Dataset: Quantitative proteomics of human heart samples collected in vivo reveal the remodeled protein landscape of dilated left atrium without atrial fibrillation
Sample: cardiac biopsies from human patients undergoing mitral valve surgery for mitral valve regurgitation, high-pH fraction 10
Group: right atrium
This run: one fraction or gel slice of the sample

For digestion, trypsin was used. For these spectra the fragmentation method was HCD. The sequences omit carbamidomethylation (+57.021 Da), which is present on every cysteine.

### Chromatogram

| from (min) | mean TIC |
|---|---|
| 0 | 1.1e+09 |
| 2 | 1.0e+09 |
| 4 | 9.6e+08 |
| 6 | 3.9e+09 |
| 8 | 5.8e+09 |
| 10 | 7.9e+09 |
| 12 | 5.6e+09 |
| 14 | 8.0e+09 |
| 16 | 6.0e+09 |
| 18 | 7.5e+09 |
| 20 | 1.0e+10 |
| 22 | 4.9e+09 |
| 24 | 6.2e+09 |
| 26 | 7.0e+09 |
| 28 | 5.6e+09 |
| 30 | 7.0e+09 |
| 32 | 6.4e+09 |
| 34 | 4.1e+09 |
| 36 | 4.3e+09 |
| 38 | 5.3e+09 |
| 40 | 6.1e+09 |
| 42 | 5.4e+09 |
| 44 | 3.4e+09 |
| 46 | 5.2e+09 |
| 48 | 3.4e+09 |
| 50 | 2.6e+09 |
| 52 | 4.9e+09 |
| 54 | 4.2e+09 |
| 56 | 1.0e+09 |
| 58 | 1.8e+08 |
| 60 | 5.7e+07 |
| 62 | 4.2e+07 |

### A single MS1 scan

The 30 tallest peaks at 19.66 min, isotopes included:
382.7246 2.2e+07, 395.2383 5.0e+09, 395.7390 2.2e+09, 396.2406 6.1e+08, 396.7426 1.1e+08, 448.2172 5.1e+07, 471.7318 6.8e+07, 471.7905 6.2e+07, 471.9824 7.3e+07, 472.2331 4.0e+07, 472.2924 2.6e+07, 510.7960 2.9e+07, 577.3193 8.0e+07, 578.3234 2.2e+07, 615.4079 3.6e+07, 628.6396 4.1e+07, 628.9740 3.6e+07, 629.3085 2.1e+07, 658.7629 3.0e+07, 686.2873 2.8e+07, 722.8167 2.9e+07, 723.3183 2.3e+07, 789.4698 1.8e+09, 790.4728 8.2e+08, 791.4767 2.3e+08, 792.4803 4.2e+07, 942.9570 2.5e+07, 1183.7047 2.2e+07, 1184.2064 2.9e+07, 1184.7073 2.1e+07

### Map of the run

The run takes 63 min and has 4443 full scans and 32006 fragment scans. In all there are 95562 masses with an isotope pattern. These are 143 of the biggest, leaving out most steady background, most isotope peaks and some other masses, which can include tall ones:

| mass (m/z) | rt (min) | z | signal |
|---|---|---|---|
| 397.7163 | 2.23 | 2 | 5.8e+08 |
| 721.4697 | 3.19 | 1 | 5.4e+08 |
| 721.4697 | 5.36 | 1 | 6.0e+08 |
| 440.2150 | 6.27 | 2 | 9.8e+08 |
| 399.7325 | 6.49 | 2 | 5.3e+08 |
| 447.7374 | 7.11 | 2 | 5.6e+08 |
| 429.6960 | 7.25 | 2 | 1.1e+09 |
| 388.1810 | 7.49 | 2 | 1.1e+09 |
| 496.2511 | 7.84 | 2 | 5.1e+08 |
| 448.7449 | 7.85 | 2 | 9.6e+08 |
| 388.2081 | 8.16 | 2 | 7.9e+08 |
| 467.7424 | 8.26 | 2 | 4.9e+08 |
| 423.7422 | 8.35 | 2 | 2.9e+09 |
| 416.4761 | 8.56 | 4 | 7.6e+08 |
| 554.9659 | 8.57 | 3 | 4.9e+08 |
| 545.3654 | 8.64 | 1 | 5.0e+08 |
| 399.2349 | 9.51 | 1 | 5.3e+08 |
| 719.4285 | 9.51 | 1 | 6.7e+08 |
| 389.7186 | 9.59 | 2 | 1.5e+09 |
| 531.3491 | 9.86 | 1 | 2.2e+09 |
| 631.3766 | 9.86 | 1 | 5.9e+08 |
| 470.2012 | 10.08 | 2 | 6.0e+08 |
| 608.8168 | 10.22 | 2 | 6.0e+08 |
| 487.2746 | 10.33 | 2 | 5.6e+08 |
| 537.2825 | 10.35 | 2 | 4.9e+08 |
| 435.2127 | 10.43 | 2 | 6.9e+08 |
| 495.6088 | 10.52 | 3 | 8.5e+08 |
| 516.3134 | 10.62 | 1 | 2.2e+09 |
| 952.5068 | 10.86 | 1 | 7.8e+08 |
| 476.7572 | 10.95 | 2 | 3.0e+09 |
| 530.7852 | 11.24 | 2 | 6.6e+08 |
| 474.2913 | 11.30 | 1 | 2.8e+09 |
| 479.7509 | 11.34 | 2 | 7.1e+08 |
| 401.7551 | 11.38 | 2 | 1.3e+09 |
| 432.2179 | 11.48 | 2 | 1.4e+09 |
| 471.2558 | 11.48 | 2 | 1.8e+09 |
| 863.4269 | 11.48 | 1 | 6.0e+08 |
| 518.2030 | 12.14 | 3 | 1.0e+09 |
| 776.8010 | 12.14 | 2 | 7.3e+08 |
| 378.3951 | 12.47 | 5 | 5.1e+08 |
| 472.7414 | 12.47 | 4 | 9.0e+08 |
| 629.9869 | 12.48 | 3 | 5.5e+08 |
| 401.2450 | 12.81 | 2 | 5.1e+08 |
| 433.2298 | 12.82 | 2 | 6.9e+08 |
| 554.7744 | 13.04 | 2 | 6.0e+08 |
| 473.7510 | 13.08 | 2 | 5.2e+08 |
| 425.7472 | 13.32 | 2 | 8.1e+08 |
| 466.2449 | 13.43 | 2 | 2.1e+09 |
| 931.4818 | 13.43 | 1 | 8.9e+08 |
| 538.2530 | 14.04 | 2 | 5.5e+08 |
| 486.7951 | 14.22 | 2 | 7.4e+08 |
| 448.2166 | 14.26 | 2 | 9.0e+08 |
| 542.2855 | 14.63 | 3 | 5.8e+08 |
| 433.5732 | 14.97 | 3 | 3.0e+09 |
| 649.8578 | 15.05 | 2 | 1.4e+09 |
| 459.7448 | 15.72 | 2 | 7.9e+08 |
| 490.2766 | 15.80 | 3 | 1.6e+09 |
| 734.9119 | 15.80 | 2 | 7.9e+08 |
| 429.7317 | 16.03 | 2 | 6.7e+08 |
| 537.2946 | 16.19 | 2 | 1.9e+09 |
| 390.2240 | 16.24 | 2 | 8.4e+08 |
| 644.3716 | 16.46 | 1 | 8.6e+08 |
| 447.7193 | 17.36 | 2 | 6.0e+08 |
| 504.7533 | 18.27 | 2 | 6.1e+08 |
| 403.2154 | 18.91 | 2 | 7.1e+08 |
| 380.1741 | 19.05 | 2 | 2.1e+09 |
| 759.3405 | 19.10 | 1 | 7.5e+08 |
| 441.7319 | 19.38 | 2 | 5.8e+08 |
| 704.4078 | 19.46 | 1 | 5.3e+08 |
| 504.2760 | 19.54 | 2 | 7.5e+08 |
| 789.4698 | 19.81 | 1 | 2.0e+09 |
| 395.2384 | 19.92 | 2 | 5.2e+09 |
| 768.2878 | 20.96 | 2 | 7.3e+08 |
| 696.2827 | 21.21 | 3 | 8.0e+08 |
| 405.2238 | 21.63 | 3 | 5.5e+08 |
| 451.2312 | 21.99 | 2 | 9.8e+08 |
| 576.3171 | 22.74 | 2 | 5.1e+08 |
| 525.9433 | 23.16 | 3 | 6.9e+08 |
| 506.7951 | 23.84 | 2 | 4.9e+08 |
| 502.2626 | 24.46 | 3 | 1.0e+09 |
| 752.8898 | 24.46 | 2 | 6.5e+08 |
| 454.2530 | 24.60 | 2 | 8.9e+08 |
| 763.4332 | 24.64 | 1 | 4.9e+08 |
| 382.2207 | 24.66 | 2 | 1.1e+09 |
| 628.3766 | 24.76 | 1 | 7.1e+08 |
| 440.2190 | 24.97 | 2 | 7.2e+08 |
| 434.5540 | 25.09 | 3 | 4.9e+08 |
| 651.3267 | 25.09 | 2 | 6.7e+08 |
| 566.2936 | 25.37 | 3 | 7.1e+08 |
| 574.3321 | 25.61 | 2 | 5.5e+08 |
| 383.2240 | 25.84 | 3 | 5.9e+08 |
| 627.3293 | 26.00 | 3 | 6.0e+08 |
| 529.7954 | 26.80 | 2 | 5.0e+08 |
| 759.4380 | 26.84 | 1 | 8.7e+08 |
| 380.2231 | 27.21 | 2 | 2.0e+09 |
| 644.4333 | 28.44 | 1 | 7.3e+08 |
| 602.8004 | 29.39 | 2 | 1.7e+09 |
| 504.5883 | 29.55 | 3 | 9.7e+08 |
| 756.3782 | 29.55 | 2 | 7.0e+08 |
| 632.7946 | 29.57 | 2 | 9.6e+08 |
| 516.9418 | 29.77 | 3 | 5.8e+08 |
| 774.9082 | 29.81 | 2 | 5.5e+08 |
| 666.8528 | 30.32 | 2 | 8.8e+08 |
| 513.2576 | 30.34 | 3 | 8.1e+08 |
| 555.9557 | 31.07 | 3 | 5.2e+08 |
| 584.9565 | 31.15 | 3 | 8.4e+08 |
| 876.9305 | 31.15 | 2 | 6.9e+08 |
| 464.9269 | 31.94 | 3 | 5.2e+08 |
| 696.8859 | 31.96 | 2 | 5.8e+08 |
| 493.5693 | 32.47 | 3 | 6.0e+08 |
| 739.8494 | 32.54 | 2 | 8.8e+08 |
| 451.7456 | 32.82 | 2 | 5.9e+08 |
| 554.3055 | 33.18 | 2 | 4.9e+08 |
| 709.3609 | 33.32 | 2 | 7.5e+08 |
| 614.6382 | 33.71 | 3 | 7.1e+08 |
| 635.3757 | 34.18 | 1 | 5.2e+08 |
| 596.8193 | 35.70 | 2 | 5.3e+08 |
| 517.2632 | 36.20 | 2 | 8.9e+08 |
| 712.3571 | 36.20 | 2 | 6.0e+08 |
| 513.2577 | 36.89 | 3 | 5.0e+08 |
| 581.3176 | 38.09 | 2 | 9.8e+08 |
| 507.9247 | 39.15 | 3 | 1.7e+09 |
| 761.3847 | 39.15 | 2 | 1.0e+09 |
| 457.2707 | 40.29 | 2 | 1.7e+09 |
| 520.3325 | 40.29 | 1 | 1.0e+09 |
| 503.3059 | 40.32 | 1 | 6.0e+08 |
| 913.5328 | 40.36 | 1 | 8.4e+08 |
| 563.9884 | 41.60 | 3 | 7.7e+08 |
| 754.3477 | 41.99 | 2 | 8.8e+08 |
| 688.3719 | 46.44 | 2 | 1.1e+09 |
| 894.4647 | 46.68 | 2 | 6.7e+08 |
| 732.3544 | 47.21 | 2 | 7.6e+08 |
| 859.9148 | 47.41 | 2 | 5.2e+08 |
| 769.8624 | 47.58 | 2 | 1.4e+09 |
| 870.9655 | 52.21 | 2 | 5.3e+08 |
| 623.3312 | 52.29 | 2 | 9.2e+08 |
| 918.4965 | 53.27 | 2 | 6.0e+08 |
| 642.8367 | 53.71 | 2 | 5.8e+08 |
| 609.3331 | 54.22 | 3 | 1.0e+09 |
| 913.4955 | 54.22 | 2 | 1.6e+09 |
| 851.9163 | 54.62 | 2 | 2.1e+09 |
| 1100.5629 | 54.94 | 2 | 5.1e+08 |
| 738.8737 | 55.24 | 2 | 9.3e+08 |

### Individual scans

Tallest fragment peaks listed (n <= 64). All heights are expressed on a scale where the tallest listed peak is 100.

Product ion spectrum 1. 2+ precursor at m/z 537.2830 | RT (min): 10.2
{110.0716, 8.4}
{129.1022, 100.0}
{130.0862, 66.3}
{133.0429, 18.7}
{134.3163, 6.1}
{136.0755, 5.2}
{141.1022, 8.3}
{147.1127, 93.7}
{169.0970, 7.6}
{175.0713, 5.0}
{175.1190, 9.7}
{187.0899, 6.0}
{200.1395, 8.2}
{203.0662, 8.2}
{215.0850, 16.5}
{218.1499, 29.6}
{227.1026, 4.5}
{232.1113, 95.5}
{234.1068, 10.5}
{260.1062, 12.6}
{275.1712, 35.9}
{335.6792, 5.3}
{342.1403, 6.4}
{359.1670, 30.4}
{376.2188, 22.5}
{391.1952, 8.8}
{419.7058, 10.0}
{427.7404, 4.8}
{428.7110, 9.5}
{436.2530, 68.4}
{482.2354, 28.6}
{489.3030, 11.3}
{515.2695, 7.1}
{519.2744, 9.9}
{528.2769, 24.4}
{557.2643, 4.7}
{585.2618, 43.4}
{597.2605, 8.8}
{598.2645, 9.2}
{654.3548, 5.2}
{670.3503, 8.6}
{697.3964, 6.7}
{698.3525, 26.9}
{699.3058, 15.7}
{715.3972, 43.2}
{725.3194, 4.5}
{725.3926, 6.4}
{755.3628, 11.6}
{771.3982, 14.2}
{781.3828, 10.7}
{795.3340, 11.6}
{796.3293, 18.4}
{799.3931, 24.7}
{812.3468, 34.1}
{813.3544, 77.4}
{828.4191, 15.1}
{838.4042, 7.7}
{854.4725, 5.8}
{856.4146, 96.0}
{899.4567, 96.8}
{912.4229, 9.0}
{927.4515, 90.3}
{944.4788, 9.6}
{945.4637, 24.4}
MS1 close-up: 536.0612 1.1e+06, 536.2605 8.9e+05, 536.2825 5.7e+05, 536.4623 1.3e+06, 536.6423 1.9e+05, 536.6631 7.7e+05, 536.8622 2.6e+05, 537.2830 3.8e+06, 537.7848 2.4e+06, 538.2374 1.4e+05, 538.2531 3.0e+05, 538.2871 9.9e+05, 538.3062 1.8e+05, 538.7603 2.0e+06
Putative peptide: SDRPELTGAK - 0.99
Source protein: Electron transfer flavoprotein subunit alpha, mitochondrial (ETFA, P13804)
Peak annotations: 129.1022 -> y1-H2O | 130.0862 -> y1-NH3 | 147.1127 -> y1 | 175.0713 -> a2 | 200.1395 -> y2-H2O | 203.0662 -> b2 | 218.1499 -> y2 | 227.1026 -> internal-PE | 275.1712 -> y3 | 342.1403 -> b3-NH3 | 359.1670 -> b3 | 376.2188 -> y4 | 391.1952 -> b7-H2O²⁺ | 419.7058 -> b8-H2O²⁺ | 427.7404 -> y8-NH3²⁺ | 428.7110 -> b8²⁺ | 436.2530 -> y8²⁺ | 489.3030 -> y5 | 528.2769 -> precursor-H2O²⁺ | 557.2643 -> a5 | 585.2618 -> b5 | 670.3503 -> a6 | 698.3525 -> b6 | 715.3972 -> y7 | 771.3982 -> a7 | 781.3828 -> b7-H2O | 799.3931 -> b7 | 828.4191 -> a8 | 838.4042 -> b8-H2O | 854.4725 -> y8-NH3 | 856.4146 -> b8 | 899.4567 -> a9 | 927.4515 -> b9

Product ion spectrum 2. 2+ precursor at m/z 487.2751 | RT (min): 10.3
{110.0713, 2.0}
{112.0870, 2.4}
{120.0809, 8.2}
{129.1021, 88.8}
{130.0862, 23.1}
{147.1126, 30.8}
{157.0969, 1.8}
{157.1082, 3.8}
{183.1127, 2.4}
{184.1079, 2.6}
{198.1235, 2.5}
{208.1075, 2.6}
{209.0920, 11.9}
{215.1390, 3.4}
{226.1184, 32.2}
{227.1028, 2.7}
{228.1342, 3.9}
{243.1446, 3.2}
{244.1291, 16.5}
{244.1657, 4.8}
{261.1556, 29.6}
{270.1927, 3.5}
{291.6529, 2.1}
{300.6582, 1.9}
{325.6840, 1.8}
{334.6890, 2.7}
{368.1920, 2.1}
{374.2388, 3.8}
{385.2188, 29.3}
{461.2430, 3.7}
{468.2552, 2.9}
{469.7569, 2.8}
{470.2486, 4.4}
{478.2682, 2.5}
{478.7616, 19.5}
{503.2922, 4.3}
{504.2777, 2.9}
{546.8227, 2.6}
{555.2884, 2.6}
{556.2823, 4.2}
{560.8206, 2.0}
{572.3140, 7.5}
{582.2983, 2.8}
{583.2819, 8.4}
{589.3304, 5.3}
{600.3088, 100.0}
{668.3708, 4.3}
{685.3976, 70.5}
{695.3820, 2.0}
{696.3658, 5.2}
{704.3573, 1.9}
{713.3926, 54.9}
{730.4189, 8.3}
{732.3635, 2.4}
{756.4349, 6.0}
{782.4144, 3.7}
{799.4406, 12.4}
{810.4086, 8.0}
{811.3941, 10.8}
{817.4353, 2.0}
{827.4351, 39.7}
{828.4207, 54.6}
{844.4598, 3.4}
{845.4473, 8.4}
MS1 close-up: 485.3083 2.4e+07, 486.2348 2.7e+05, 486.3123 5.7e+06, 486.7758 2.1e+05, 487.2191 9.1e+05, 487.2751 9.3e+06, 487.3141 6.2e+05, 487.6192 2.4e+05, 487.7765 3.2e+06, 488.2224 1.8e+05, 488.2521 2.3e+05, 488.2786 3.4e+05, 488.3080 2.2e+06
Putative peptide: RIDTNLNK - 0.99
Source protein: Succinate dehydrogenase [ubiquinone] iron-sulfur subunit, mitochondrial (SDHB, P21912)
Peak annotations: 112.0870 -> Imm-R-NH3 | 129.1021 -> y1-H2O | 130.0862 -> y1-NH3 | 147.1126 -> y1 | 228.1342 -> internal-NL | 243.1446 -> y2-H2O | 244.1291 -> y2-NH3 | 261.1556 -> y2 | 270.1927 -> b2 | 291.6529 -> b5-H2O²⁺ | 300.6582 -> b5²⁺ | 368.1920 -> b3-NH3 | 374.2388 -> y3 | 385.2188 -> b3 | 468.2552 -> b4-H2O | 478.2682 -> precursor-H2O²⁺ | 478.7616 -> precursor-NH3²⁺ | 572.3140 -> a5 | 582.2983 -> b5-H2O | 583.2819 -> b5-NH3 | 589.3304 -> y5 | 600.3088 -> b5 | 685.3976 -> a6 | 695.3820 -> b6-H2O | 696.3658 -> b6-NH3 | 704.3573 -> y6 | 713.3926 -> b6 | 799.4406 -> a7 | 810.4086 -> b7-NH3 | 817.4353 -> y7 | 827.4351 -> b7

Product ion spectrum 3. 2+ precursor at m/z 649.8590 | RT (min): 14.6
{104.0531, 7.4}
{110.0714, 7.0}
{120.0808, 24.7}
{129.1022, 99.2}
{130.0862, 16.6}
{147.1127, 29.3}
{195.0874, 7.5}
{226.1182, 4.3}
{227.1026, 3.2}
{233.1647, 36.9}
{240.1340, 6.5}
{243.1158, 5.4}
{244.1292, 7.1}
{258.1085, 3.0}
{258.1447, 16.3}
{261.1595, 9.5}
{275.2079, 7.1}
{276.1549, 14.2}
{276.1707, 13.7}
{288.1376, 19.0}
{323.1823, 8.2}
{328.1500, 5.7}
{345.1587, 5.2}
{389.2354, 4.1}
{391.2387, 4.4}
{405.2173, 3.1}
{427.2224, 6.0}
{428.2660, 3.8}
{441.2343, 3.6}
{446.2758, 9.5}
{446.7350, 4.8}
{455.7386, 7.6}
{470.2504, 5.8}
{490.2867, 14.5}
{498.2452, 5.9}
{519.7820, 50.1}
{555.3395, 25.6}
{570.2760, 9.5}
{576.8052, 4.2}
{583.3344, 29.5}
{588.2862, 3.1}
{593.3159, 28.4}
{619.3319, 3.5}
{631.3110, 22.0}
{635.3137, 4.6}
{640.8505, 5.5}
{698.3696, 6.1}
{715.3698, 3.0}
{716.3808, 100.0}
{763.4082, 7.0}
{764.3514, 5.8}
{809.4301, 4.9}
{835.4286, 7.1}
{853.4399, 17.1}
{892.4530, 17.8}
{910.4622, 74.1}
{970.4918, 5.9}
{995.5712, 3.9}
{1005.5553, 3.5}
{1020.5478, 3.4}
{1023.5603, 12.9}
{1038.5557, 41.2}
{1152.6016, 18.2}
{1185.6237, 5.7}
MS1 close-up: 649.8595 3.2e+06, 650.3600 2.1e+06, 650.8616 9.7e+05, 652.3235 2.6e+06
Putative peptide: LFKGHPETLEK - 0.99
Source protein: Myoglobin (MB, P02144)
Peak annotations: 110.0714 -> Imm-H | 120.0808 -> Imm-F | 129.1022 -> y1-H2O | 130.0862 -> y1-NH3 | 147.1127 -> y1 | 195.0874 -> internal-GH | 227.1026 -> internal-PE | 233.1647 -> a2 | 258.1447 -> y2-H2O | 261.1595 -> b2 | 276.1549 -> y2 | 276.1707 -> internal-FK | 323.1823 -> internal-KGH | 328.1500 -> internal-PET | 389.2354 -> y3 | 405.2173 -> b7²⁺ | 427.2224 -> y7²⁺ | 428.2660 -> b4-H2O | 441.2343 -> internal-PETL | 446.2758 -> b4 | 446.7350 -> b8-H2O²⁺ | 455.7386 -> b8²⁺ | 470.2504 -> internal-FKGH | 490.2867 -> y4 | 519.7820 -> y9²⁺ | 555.3395 -> a5 | 570.2760 -> internal-PETLE | 576.8052 -> b10²⁺ | 583.3344 -> b5 | 593.3159 -> y10²⁺ | 619.3319 -> y5 | 640.8505 -> precursor-H2O²⁺ | 698.3696 -> y6-H2O | 716.3808 -> y6 | 809.4301 -> b7 | 835.4286 -> y7-H2O | 853.4399 -> y7 | 995.5712 -> a9 | 1005.5553 -> b9-H2O | 1020.5478 -> y9-H2O | 1023.5603 -> b9 | 1038.5557 -> y9 | 1152.6016 -> b10 | 1185.6237 -> y10

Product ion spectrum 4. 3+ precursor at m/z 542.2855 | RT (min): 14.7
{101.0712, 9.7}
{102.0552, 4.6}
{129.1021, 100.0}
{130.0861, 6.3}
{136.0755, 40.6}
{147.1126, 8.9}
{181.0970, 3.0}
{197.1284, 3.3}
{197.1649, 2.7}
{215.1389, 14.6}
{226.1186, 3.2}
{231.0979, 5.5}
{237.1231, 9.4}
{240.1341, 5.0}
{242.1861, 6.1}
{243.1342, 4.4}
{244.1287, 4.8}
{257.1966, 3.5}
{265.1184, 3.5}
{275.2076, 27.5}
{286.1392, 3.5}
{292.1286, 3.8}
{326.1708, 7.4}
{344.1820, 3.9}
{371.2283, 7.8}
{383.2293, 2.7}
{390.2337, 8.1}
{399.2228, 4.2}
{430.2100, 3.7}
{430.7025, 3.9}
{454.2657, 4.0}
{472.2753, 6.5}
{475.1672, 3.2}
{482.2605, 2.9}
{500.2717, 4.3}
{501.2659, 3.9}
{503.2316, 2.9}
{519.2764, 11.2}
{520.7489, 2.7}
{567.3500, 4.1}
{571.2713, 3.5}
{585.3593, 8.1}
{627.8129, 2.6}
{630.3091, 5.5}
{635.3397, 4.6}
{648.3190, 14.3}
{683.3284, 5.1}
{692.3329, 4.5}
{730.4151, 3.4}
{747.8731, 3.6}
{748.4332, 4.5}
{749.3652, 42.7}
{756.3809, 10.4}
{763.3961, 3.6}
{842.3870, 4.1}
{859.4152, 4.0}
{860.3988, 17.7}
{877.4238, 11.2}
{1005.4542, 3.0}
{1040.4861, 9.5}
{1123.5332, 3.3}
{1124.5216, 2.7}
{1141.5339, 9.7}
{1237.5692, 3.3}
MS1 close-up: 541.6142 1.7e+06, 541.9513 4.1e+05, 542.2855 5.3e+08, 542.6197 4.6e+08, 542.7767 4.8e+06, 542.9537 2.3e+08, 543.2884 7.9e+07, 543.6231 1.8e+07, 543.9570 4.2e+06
Putative peptide: IKELTYQTEEDKK - 0.99
Source protein: Myosin-6 (MYH6, P13533)
Peak annotations: 101.0712 -> Imm-Q | 102.0552 -> Imm-E | 129.1021 -> y1-H2O | 130.0861 -> y1-NH3 | 136.0755 -> Imm-Y | 147.1126 -> y1 | 197.1284 -> internal-LT-H2O | 215.1389 -> internal-LT | 231.0979 -> internal-TE | 237.1231 -> internal-TY-CO | 242.1861 -> b2 | 243.1342 -> internal-EL | 244.1287 -> internal-DK | 257.1966 -> y2-H2O | 265.1184 -> internal-TY | 275.2076 -> y2 | 292.1286 -> internal-YQ | 326.1708 -> internal-ELT-H2O | 344.1820 -> internal-ELT | 371.2283 -> b3 | 390.2337 -> y3 | 430.2100 -> y7-H2O²⁺ | 430.7025 -> y7-NH3²⁺ | 472.2753 -> internal-KELT | 475.1672 -> internal-TEED | 501.2659 -> y4-H2O | 519.2764 -> y4 | 520.7489 -> y8²⁺ | 567.3500 -> b5-H2O | 571.2713 -> y9²⁺ | 585.3593 -> b5 | 627.8129 -> y10²⁺ | 630.3091 -> y5-H2O | 648.3190 -> y5 | 683.3284 -> y11-H2O²⁺ | 692.3329 -> y11²⁺ | 730.4151 -> b6-H2O | 747.8731 -> y12-NH3²⁺ | 749.3652 -> y6 | 756.3809 -> y12²⁺ | 859.4152 -> y7-H2O | 860.3988 -> y7-NH3 | 877.4238 -> y7 | 1040.4861 -> y8 | 1123.5332 -> y9-H2O | 1141.5339 -> y9

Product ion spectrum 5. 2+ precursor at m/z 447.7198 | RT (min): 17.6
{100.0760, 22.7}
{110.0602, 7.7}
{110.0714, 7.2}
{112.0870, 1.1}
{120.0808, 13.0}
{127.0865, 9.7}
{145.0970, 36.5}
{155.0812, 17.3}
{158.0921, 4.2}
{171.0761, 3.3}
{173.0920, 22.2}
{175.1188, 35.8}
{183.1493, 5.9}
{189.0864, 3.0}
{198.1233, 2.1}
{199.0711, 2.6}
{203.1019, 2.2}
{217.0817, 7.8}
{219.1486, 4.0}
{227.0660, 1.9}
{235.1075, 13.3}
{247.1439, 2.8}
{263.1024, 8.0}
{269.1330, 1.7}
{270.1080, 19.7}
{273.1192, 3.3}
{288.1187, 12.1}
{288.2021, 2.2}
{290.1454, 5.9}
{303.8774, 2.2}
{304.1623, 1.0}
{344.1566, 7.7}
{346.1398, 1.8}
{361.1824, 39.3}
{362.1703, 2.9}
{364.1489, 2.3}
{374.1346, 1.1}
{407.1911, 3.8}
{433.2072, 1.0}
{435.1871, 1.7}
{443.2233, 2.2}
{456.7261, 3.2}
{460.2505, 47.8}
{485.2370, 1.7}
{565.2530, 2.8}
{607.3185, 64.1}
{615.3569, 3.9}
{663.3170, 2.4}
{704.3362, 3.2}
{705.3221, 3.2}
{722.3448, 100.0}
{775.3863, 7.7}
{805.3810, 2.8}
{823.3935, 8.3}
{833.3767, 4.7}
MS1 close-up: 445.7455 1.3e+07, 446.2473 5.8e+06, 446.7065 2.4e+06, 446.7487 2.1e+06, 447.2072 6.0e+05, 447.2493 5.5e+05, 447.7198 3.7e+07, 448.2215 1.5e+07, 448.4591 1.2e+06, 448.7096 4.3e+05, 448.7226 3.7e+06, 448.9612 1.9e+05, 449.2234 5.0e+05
Putative peptide: ATDFVADR - 0.99
Source protein: Isocitrate dehydrogenase [NADP], mitochondrial (IDH2, P48735)
Peak annotations: 112.0870 -> Imm-R-NH3 | 120.0808 -> Imm-F | 145.0970 -> a2 | 155.0812 -> b2-H2O | 158.0921 -> y1-NH3 | 173.0920 -> b2 | 175.1188 -> y1 | 189.0864 -> internal-TD-CO | 199.0711 -> internal-TD-H2O | 217.0817 -> internal-TD | 219.1486 -> internal-FV-CO | 235.1075 -> internal-DF-CO | 247.1439 -> internal-FV | 263.1024 -> internal-DF | 270.1080 -> b3-H2O | 273.1192 -> y2-NH3 | 288.1187 -> b3 | 290.1454 -> y2 | 304.1623 -> y5²⁺ | 344.1566 -> y3-NH3 | 346.1398 -> internal-TDF-H2O | 361.1824 -> y3 | 362.1703 -> internal-DFV | 364.1489 -> internal-TDF | 407.1911 -> a4 | 433.2072 -> internal-DFVA | 435.1871 -> b4 | 443.2233 -> y4-NH3 | 460.2505 -> y4 | 607.3185 -> y5 | 704.3362 -> y6-H2O | 705.3221 -> y6-NH3 | 722.3448 -> y6 | 805.3810 -> y7-H2O | 823.3935 -> y7

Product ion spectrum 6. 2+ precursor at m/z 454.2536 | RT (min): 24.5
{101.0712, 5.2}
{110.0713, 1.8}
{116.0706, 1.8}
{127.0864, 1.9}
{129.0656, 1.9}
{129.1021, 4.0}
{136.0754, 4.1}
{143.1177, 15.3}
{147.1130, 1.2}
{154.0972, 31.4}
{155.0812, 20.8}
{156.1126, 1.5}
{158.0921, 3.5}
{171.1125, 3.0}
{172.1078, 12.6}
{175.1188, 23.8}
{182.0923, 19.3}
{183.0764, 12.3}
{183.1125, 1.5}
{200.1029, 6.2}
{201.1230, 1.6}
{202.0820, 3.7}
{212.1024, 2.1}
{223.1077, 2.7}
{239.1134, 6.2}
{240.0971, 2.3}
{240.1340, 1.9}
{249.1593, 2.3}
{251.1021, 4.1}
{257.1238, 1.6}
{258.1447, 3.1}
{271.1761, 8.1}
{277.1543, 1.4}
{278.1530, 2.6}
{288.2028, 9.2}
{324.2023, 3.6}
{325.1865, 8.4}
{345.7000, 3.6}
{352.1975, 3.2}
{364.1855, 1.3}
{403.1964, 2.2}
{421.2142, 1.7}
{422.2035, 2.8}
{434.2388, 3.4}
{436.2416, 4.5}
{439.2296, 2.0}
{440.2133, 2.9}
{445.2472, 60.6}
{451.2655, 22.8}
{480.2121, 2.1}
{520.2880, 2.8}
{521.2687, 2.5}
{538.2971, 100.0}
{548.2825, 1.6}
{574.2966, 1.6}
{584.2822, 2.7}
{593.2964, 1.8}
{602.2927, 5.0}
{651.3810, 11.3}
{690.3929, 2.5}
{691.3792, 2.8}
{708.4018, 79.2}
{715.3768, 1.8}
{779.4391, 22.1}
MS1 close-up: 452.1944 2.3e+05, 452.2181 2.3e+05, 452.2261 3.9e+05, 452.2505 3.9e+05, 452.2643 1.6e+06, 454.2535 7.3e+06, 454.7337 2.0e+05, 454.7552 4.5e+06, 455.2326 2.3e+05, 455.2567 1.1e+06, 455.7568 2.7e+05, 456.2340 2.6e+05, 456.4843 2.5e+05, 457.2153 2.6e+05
Putative peptide: QAGLSYIR - 0.99
Source protein: ATP synthase F(1) complex subunit epsilon, mitochondrial (ATP5F1E, P56381) (or a close relative)
Peak annotations: 101.0712 -> a1 | 129.0656 -> internal-AG | 136.0754 -> Imm-Y | 143.1177 -> internal-GL-CO | 158.0921 -> y1-NH3 | 171.1125 -> internal-GL | 172.1078 -> a2 | 175.1188 -> y1 | 182.0923 -> b2-H2O | 183.0764 -> b2-NH3 | 183.1125 -> internal-LS-H2O | 200.1029 -> b2 | 201.1230 -> internal-LS | 223.1077 -> internal-SY-CO | 239.1134 -> b3-H2O | 240.0971 -> b3-NH3 | 240.1340 -> internal-GLS-H2O | 249.1593 -> internal-YI-CO | 251.1021 -> internal-SY | 257.1238 -> b3 | 258.1447 -> internal-GLS | 271.1761 -> y2-NH3 | 277.1543 -> internal-YI | 288.2028 -> y2 | 345.7000 -> y6-H2O²⁺ | 352.1975 -> b4-H2O | 364.1855 -> internal-LSY | 434.2388 -> y3-NH3 | 439.2296 -> b5-H2O | 440.2133 -> b5-NH3 | 445.2472 -> precursor-H2O²⁺ | 451.2655 -> y3 | 520.2880 -> y4-H2O | 521.2687 -> y4-NH3 | 538.2971 -> y4 | 602.2927 -> b6-H2O | 651.3810 -> y5 | 690.3929 -> y6-H2O | 691.3792 -> y6-NH3 | 708.4018 -> y6 | 715.3768 -> b7-H2O | 779.4391 -> y7

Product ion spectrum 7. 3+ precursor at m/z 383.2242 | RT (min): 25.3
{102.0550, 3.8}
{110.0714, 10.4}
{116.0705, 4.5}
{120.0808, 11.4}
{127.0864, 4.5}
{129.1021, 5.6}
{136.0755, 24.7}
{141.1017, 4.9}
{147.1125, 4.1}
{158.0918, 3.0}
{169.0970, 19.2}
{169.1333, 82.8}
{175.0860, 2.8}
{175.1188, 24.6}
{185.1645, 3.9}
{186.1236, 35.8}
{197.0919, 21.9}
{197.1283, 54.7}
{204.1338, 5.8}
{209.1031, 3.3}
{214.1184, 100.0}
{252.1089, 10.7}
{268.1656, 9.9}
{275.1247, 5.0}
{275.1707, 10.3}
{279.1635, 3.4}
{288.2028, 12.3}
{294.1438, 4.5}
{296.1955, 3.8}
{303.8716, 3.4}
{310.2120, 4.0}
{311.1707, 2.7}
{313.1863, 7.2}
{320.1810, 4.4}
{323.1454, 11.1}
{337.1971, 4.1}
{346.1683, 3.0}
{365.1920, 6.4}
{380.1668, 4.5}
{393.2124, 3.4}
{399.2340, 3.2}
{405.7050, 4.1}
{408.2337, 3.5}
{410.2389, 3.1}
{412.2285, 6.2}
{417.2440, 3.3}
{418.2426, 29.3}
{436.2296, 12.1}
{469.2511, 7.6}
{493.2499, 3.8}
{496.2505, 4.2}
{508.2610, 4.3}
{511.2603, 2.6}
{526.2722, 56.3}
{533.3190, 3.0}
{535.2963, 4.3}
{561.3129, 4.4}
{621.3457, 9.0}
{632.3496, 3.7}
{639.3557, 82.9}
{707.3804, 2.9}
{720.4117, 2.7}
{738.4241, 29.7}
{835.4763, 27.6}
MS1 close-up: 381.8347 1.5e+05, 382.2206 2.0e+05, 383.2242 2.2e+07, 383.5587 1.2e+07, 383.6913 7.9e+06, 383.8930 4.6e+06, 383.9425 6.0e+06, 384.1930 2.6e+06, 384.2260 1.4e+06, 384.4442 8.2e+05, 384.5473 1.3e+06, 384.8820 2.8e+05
Putative peptide: VNVPVIGGHAGK - 0.99
Source protein: Malate dehydrogenase, mitochondrial (MDH2, P40926)
Peak annotations: 110.0714 -> Imm-H | 129.1021 -> y1-H2O | 147.1125 -> y1 | 169.1333 -> internal-VP-CO | 186.1236 -> a2 | 197.0919 -> b2-NH3 | 197.1283 -> internal-VP | 204.1338 -> y2 | 209.1031 -> internal-HA | 214.1184 -> b2 | 252.1089 -> internal-GGH | 275.1707 -> y3 | 279.1635 -> y9³⁺ | 296.1955 -> internal-VPV | 310.2120 -> internal-PVI | 311.1707 -> internal-NVP | 313.1863 -> b3 | 320.1810 -> y7²⁺ | 323.1454 -> internal-GGHA | 365.1920 -> internal-IGGH | 393.2124 -> b4-NH3 | 410.2389 -> b4 | 412.2285 -> y4 | 418.2426 -> y9²⁺ | 469.2511 -> y5 | 526.2722 -> y6 | 561.3129 -> internal-PVIGGH | 639.3557 -> y7 | 738.4241 -> y8 | 835.4763 -> y9

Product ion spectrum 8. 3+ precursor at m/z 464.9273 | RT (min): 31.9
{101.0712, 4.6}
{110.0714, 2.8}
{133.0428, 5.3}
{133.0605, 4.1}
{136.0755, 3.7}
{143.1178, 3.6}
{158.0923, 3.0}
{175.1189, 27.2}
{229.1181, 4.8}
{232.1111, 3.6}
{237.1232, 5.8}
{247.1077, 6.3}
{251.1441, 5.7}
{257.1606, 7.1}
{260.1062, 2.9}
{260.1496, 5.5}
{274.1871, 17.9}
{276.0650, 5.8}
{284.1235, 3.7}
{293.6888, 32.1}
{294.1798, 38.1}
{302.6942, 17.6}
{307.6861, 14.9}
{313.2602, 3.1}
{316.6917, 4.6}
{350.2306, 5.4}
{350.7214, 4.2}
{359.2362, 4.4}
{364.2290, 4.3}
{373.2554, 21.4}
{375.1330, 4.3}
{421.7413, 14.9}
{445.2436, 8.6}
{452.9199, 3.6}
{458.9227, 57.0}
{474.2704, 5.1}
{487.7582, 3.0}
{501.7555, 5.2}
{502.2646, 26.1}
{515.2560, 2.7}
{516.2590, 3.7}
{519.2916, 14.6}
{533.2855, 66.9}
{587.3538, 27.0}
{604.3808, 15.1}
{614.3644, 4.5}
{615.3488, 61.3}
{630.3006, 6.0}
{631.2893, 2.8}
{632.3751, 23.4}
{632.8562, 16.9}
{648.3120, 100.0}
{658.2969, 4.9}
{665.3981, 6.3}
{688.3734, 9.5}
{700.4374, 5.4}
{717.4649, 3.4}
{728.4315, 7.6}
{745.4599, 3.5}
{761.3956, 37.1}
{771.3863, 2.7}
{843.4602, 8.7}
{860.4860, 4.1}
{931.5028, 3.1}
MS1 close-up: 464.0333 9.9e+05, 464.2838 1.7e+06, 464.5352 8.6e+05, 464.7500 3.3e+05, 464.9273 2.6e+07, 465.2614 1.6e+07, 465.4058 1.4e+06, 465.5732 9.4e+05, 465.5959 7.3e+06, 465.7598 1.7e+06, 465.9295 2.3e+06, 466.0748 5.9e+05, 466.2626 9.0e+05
Putative peptide: QYK(+42.05)GIIDCVVR - 0.90
Source protein: ADP/ATP translocase 1 (SLC25A4, P12235) (or a close relative)
Peak annotations: 101.0712 -> a1 | 133.0428 -> Imm-C(cam) | 136.0755 -> Imm-Y | 158.0923 -> y1-NH3 | 175.1189 -> y1 | 229.1181 -> internal-ID | 232.1111 -> internal-CV-CO | 251.1441 -> b4-H2O²⁺ | 257.1606 -> y2-NH3 | 260.1062 -> internal-CV | 260.1496 -> b4²⁺ | 274.1871 -> y2 | 276.0650 -> internal-DC | 307.6861 -> b5-H2O²⁺ | 316.6917 -> b5²⁺ | 364.2290 -> b6-H2O²⁺ | 373.2554 -> y3 | 375.1330 -> internal-DCV | 421.7413 -> b7-H2O²⁺ | 445.2436 -> b3-NH3 | 458.9227 -> precursor-H2O³⁺ | 501.7555 -> b8-H2O²⁺ | 502.2646 -> b4-NH3 | 516.2590 -> y4-NH3 | 519.2916 -> b4 | 533.2855 -> y4 | 604.3808 -> a5 | 614.3644 -> b5-H2O | 615.3488 -> b5-NH3 | 630.3006 -> y5-H2O | 631.2893 -> y5-NH3 | 632.3751 -> b5 | 632.8562 -> y10²⁺ | 648.3120 -> y5 | 717.4649 -> a6 | 728.4315 -> b6-NH3 | 745.4599 -> b6 | 761.3956 -> y6 | 843.4602 -> b7-NH3 | 860.4860 -> b7 | 931.5028 -> y8

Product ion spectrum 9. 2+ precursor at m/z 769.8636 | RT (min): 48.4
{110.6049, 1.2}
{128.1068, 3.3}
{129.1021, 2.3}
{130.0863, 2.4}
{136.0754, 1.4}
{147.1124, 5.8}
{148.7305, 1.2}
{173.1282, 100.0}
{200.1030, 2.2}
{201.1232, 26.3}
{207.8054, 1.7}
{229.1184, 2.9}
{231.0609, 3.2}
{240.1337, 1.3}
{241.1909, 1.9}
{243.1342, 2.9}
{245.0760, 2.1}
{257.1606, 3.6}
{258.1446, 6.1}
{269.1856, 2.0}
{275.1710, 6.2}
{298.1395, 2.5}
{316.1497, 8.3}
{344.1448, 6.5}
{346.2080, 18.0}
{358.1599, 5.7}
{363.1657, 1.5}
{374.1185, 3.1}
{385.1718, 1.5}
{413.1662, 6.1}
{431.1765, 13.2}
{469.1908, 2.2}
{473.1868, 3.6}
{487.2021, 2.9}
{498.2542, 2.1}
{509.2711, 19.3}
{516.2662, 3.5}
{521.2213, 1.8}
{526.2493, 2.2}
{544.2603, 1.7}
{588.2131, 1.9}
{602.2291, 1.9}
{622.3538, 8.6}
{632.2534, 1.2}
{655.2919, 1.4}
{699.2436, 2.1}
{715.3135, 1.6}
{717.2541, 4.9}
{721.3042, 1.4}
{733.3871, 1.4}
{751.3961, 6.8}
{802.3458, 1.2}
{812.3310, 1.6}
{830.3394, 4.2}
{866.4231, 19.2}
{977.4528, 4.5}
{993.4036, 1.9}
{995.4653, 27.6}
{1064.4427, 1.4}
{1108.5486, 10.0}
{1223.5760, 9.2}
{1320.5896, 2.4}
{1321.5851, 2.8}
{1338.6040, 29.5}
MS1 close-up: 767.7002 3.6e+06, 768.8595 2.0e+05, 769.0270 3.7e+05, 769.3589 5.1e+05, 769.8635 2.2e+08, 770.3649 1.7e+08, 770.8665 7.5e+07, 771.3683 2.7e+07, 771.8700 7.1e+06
Putative peptide: SIDDLEDELYAQK - 0.99
Source protein: Tropomyosin alpha-1 chain (TPM1, P09493)
Peak annotations: 129.1021 -> y1-H2O | 130.0863 -> y1-NH3 | 136.0754 -> Imm-Y | 147.1124 -> y1 | 173.1282 -> a2 | 200.1030 -> internal-AQ | 201.1232 -> b2 | 229.1184 -> internal-ID | 231.0609 -> internal-DD | 243.1342 -> internal-LE | 245.0760 -> internal-ED | 257.1606 -> y2-H2O | 258.1446 -> y2-NH3 | 275.1710 -> y2 | 298.1395 -> b3-H2O | 316.1497 -> b3 | 344.1448 -> internal-IDD | 346.2080 -> y3 | 358.1599 -> internal-DLE | 363.1657 -> internal-YAQ | 374.1185 -> internal-EDE | 413.1662 -> b4-H2O | 431.1765 -> b4 | 473.1868 -> internal-DDLE | 487.2021 -> internal-LEDE | 509.2711 -> y4 | 516.2662 -> a5 | 521.2213 -> internal-DELY | 526.2493 -> b5-H2O | 544.2603 -> b5 | 622.3538 -> y5 | 655.2919 -> b6-H2O | 733.3871 -> y6-H2O | 751.3961 -> y6 | 866.4231 -> y7 | 977.4528 -> y8-H2O | 995.4653 -> y8 | 1108.5486 -> y9 | 1223.5760 -> y10 | 1320.5896 -> y11-H2O | 1321.5851 -> y11-NH3 | 1338.6040 -> y11

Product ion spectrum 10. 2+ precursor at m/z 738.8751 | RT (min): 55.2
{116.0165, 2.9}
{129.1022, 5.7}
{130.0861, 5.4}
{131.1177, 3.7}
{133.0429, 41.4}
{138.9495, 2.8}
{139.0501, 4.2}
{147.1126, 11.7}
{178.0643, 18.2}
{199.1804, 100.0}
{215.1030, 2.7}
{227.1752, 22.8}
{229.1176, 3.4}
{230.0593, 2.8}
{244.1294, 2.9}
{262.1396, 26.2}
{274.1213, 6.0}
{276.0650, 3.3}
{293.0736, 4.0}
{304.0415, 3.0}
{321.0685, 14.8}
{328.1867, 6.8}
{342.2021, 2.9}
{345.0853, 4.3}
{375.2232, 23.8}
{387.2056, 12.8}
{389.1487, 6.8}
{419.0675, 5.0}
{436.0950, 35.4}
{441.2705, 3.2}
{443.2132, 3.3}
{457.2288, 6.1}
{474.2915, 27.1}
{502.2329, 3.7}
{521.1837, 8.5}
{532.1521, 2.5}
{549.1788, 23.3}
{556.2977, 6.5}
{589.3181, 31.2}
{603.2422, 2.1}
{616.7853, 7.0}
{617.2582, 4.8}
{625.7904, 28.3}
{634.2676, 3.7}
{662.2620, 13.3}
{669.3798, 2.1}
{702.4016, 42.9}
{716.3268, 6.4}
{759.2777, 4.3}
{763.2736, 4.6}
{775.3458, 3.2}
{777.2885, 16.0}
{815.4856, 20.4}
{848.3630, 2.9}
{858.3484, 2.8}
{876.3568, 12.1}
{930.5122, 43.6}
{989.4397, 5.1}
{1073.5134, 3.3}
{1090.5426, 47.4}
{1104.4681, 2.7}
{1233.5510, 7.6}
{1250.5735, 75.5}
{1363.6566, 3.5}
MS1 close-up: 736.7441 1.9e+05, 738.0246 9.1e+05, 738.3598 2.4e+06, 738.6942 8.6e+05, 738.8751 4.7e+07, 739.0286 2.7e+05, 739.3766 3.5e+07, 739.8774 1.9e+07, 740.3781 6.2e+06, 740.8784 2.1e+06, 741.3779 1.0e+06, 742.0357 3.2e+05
Putative peptide: LICCDILDVLDK - 0.99
Source protein: 14-3-3 protein epsilon (YWHAE, P62258)
Peak annotations: 129.1022 -> y1-H2O | 130.0861 -> y1-NH3 | 133.0429 -> Imm-C(cam) | 147.1126 -> y1 | 199.1804 -> a2 | 215.1030 -> internal-DV | 227.1752 -> b2 | 229.1176 -> internal-DI | 244.1294 -> y2-H2O | 262.1396 -> y2 | 274.1213 -> internal-IC | 276.0650 -> internal-CD | 293.0736 -> internal-CC-CO | 321.0685 -> internal-CC | 328.1867 -> internal-LDV | 342.2021 -> internal-DIL | 375.2232 -> y3 | 387.2056 -> b3 | 389.1487 -> internal-CDI | 436.0950 -> internal-CCD | 441.2705 -> internal-ILDV | 443.2132 -> internal-DVLD | 457.2288 -> internal-DILD | 474.2915 -> y4 | 502.2329 -> internal-CDIL | 549.1788 -> internal-ICCD | 589.3181 -> y5 | 616.7853 -> y10-H2O²⁺ | 625.7904 -> y10²⁺ | 634.2676 -> a5 | 662.2620 -> b5 | 702.4016 -> y6 | 775.3458 -> b6 | 815.4856 -> y7 | 930.5122 -> y8 | 1073.5134 -> y9-NH3 | 1090.5426 -> y9 | 1233.5510 -> y10-NH3 | 1250.5735 -> y10 | 1363.6566 -> y11

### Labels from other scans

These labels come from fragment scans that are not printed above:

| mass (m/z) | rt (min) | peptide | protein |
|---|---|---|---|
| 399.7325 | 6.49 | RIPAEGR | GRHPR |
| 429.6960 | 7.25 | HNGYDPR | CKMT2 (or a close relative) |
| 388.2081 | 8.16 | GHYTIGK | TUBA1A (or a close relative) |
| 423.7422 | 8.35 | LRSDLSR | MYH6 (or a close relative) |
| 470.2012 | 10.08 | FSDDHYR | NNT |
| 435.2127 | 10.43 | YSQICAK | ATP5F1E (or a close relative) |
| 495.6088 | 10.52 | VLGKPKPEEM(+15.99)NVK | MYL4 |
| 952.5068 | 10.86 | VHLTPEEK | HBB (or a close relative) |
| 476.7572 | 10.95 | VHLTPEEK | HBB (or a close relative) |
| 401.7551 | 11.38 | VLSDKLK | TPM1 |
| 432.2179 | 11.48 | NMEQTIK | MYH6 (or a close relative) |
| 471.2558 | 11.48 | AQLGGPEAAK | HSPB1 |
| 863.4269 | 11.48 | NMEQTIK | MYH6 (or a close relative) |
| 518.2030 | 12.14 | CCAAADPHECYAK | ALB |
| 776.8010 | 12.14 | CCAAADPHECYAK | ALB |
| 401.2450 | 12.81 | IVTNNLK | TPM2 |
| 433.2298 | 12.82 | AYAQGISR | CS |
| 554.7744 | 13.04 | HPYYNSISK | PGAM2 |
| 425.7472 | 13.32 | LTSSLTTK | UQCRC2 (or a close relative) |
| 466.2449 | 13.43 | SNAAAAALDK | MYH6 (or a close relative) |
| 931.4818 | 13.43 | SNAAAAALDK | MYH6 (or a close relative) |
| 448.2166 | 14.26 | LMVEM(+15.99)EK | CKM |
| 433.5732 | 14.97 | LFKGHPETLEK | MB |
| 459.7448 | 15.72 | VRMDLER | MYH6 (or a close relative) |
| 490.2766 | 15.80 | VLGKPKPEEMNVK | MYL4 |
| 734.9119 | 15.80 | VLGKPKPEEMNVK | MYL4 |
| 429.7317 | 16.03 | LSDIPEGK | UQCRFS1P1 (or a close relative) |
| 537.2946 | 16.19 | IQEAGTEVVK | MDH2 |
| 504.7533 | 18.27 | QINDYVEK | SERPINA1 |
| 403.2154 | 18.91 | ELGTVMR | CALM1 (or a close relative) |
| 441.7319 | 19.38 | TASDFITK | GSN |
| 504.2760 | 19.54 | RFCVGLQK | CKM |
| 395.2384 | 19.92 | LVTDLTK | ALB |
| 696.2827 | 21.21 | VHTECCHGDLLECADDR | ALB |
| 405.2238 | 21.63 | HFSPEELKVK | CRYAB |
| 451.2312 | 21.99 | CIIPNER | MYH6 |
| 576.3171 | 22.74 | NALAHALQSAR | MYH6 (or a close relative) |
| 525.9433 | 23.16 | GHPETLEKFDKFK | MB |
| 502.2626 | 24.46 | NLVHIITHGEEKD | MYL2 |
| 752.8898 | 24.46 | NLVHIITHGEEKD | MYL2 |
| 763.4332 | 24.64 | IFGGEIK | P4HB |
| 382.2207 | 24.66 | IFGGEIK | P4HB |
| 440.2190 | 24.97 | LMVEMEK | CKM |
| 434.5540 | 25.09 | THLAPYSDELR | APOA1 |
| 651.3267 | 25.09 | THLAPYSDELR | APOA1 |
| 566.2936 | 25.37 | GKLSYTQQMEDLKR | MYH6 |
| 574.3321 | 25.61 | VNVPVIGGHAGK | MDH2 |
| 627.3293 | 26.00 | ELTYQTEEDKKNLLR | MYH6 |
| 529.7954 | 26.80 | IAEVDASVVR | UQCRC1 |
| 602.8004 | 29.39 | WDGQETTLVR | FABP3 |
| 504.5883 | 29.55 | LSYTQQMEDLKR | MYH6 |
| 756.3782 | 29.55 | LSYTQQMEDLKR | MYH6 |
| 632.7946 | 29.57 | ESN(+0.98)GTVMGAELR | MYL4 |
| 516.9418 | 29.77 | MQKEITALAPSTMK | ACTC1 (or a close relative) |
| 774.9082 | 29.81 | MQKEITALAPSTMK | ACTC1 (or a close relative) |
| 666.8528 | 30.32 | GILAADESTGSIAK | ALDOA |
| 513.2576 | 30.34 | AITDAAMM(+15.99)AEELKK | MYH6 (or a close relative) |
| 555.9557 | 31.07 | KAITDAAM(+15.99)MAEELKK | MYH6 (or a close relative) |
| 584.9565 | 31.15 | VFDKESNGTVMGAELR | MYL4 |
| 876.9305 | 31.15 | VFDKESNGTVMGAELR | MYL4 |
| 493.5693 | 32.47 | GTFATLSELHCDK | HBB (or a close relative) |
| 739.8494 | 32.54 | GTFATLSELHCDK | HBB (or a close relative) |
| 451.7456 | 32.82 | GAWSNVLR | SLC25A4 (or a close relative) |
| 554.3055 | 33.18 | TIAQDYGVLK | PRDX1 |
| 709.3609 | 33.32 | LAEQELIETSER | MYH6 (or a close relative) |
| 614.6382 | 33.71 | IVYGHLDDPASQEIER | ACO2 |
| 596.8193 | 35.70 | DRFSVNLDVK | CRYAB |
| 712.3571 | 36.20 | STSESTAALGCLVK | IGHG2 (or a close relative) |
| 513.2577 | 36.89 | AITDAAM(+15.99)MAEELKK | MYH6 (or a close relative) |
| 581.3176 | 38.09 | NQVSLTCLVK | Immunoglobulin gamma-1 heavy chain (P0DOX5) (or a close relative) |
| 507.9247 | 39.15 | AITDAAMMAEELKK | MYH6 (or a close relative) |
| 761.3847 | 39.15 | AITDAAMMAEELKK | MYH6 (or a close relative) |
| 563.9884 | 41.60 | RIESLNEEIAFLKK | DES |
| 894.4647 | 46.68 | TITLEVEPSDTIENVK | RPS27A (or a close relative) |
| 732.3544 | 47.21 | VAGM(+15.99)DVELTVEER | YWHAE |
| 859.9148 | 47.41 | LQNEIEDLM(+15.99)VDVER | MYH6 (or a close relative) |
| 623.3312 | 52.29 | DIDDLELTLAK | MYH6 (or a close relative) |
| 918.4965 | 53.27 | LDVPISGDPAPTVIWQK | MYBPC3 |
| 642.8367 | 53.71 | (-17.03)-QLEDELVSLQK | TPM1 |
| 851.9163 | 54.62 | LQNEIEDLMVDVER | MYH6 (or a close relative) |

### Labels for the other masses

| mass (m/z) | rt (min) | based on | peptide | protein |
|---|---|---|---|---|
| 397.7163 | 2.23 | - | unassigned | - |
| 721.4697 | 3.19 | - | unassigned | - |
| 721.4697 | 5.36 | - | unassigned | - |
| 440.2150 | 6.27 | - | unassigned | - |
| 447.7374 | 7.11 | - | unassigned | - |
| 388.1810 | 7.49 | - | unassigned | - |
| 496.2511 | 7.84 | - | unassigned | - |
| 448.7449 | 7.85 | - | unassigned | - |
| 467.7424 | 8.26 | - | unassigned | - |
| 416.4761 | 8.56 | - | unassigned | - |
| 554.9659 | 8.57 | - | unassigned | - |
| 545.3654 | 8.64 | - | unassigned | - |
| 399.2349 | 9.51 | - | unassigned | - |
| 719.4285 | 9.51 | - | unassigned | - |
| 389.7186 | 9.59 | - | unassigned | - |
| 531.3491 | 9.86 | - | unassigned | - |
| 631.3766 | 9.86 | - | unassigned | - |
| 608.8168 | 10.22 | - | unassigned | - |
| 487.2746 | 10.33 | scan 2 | RIDTNLNK | SDHB |
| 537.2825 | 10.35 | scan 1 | SDRPELTGAK | ETFA |
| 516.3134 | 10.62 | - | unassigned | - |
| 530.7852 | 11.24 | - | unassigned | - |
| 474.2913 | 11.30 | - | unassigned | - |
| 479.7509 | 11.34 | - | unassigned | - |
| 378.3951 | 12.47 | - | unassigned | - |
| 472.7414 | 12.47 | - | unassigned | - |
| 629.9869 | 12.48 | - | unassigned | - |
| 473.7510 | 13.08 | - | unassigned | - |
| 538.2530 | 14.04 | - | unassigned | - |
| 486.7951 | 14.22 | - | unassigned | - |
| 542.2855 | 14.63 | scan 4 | IKELTYQTEEDKK | MYH6 |
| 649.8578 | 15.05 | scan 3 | LFKGHPETLEK | MB |
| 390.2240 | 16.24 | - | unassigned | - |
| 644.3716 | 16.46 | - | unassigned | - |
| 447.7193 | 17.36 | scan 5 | ATDFVADR | IDH2 |
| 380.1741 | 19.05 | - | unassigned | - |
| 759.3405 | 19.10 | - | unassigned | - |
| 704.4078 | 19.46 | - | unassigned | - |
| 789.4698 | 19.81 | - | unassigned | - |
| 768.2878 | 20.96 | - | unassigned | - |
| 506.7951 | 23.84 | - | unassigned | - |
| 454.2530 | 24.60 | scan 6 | QAGLSYIR | ATP5F1E (or a close relative) |
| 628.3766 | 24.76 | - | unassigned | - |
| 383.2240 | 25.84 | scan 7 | VNVPVIGGHAGK | MDH2 |
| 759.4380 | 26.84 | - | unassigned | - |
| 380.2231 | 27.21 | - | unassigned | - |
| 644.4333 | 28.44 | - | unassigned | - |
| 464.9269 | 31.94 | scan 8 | QYK(+42.05)GIIDCVVR | SLC25A4 (or a close relative) |
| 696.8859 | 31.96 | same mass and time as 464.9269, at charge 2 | QYK(+42.05)GIIDCVVR | SLC25A4 (or a close relative) |
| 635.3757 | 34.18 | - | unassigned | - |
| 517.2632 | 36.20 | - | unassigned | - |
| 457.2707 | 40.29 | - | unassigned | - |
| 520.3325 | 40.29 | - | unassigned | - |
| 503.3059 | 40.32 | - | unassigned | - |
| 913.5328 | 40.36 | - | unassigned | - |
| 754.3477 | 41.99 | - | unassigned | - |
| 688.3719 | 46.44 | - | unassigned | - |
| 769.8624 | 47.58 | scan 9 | SIDDLEDELYAQK | TPM1 |
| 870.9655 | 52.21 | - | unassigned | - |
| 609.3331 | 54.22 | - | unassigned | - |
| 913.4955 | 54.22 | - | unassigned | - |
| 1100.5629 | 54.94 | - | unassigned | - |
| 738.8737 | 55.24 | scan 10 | LICCDILDVLDK | YWHAE |

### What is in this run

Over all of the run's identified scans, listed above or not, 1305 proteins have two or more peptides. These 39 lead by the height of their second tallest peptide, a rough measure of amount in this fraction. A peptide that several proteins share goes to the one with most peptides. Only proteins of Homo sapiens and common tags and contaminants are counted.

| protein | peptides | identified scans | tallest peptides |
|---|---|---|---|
| Myosin-6 (MYH6, P13533) | 142 | 657 | 2.9e+09 2.1e+09 2.1e+09 |
| Albumin (ALB, P02768) | 55 | 248 | 5.2e+09 1.9e+09 1.0e+09 |
| Tropomyosin alpha-1 chain (TPM1, P09493) | 35 | 97 | 1.4e+09 1.3e+09 5.8e+08 |
| Myosin light chain 4 (MYL4, P12829) | 15 | 77 | 1.6e+09 9.6e+08 8.4e+08 |
| Creatine kinase M-type (CKM, P06732) | 26 | 122 | 9.6e+08 9.0e+08 7.5e+08 |
| Fructose-bisphosphate aldolase A (ALDOA, P04075) | 14 | 47 | 1.2e+09 8.8e+08 4.9e+08 |
| Hemoglobin subunit beta (HBB, P68871) | 9 | 47 | 3.0e+09 8.8e+08 1.8e+08 |
| 14-3-3 protein epsilon (YWHAE, P62258) | 7 | 18 | 9.3e+08 7.6e+08 1.4e+08 |
| Myoglobin (MB, P02144) | 18 | 60 | 3.0e+09 6.9e+08 4.7e+08 |
| ATP synthase F(1) complex subunit epsilon, mitochondrial (ATP5F1E, P56381) | 3 | 4 | 8.9e+08 6.9e+08 6.2e+06 |
| Desmin (DES, P17661) | 18 | 76 | 7.7e+08 6.8e+08 3.4e+08 |
| Malate dehydrogenase, mitochondrial (MDH2, P40926) | 11 | 42 | 1.9e+09 5.9e+08 4.8e+08 |
| Actin, alpha cardiac muscle 1 (ACTC1, P68032) (or a close relative) | 21 | 109 | 2.2e+09 5.8e+08 4.8e+08 |
| ADP/ATP translocase 1 (SLC25A4, P12235) | 15 | 47 | 5.9e+08 5.8e+08 1.3e+08 |
| Alpha-crystallin B chain (CRYAB, P02511) | 12 | 93 | 5.5e+08 5.3e+08 2.7e+08 |
| Myosin-7 (MYH7, P12883) | 43 | 179 | 1.2e+09 4.3e+08 3.9e+08 |
| Aconitate hydratase, mitochondrial (ACO2, Q99798) | 20 | 63 | 7.1e+08 4.1e+08 3.3e+08 |
| Serotransferrin (TF, P02787) | 24 | 56 | 4.4e+08 3.9e+08 3.8e+08 |
| Cysteine and glycine-rich protein 3 (CSRP3, P50461) | 7 | 47 | 4.7e+08 3.6e+08 2.2e+08 |
| NAD(P) transhydrogenase, mitochondrial (NNT, Q13423) | 16 | 30 | 6.0e+08 3.6e+08 3.2e+08 |
| Heat shock cognate 71 kDa protein (HSPA8, P11142) | 18 | 37 | 4.6e+08 3.3e+08 2.7e+08 |
| Tubulin alpha-1A chain (TUBA1A, Q71U36) (or a close relative) | 9 | 25 | 7.9e+08 3.3e+08 2.5e+08 |
| Medium-chain specific acyl-CoA dehydrogenase, mitochondrial (ACADM, P11310) | 6 | 19 | 4.8e+08 3.3e+08 1.7e+08 |
| Alpha-1-antitrypsin (SERPINA1, P01009) | 13 | 34 | 6.1e+08 3.2e+08 2.8e+08 |
| Troponin T, cardiac muscle (TNNT2, P45379) | 12 | 36 | 4.8e+08 3.1e+08 2.0e+08 |
| Myosin-binding protein C, cardiac-type (MYBPC3, Q14896) | 26 | 55 | 6.0e+08 2.9e+08 1.9e+08 |
| NADH dehydrogenase [ubiquinone] iron-sulfur protein 3, mitochondrial (NDUFS3, O75489) | 6 | 10 | 4.0e+08 2.9e+08 2.9e+07 |
| Myomesin-2 (MYOM2, P54296) | 20 | 36 | 2.9e+08 2.8e+08 1.1e+08 |
| Tropomyosin beta chain (TPM2, P07951) | 9 | 22 | 5.1e+08 2.8e+08 1.6e+08 |
| Gelsolin (GSN, P06396) | 10 | 18 | 5.8e+08 2.8e+08 1.5e+08 |
| Hemopexin (HPX, P02790) | 9 | 17 | 3.2e+08 2.7e+08 3.7e+07 |
| Heat shock protein HSP 90-alpha (HSP90AA1, P07900) | 15 | 30 | 3.5e+08 2.6e+08 1.4e+08 |
| Dihydropyrimidinase-related protein 2 (DPYSL2, Q16555) | 8 | 15 | 3.8e+08 2.5e+08 1.0e+08 |
| Vitamin D-binding protein (GC, P02774) | 6 | 6 | 5.0e+08 2.4e+08 2.8e+07 |
| Trifunctional enzyme subunit beta, mitochondrial (HADHB, P55084) | 12 | 19 | 3.8e+08 2.3e+08 1.4e+08 |
| 14-3-3 protein gamma (YWHAG, P61981) | 5 | 11 | 2.2e+08 2.2e+08 1.0e+08 |
| Histone H1.0 (H1-0, P07305) | 3 | 9 | 2.8e+08 2.2e+08 6.2e+07 |
| Glyceraldehyde-3-phosphate dehydrogenase (GAPDH, P04406) | 14 | 62 | 1.1e+09 2.1e+08 5.4e+07 |
| Very long-chain specific acyl-CoA dehydrogenase, mitochondrial (ACADVL, P49748) | 11 | 17 | 2.9e+08 2.0e+08 1.4e+08 |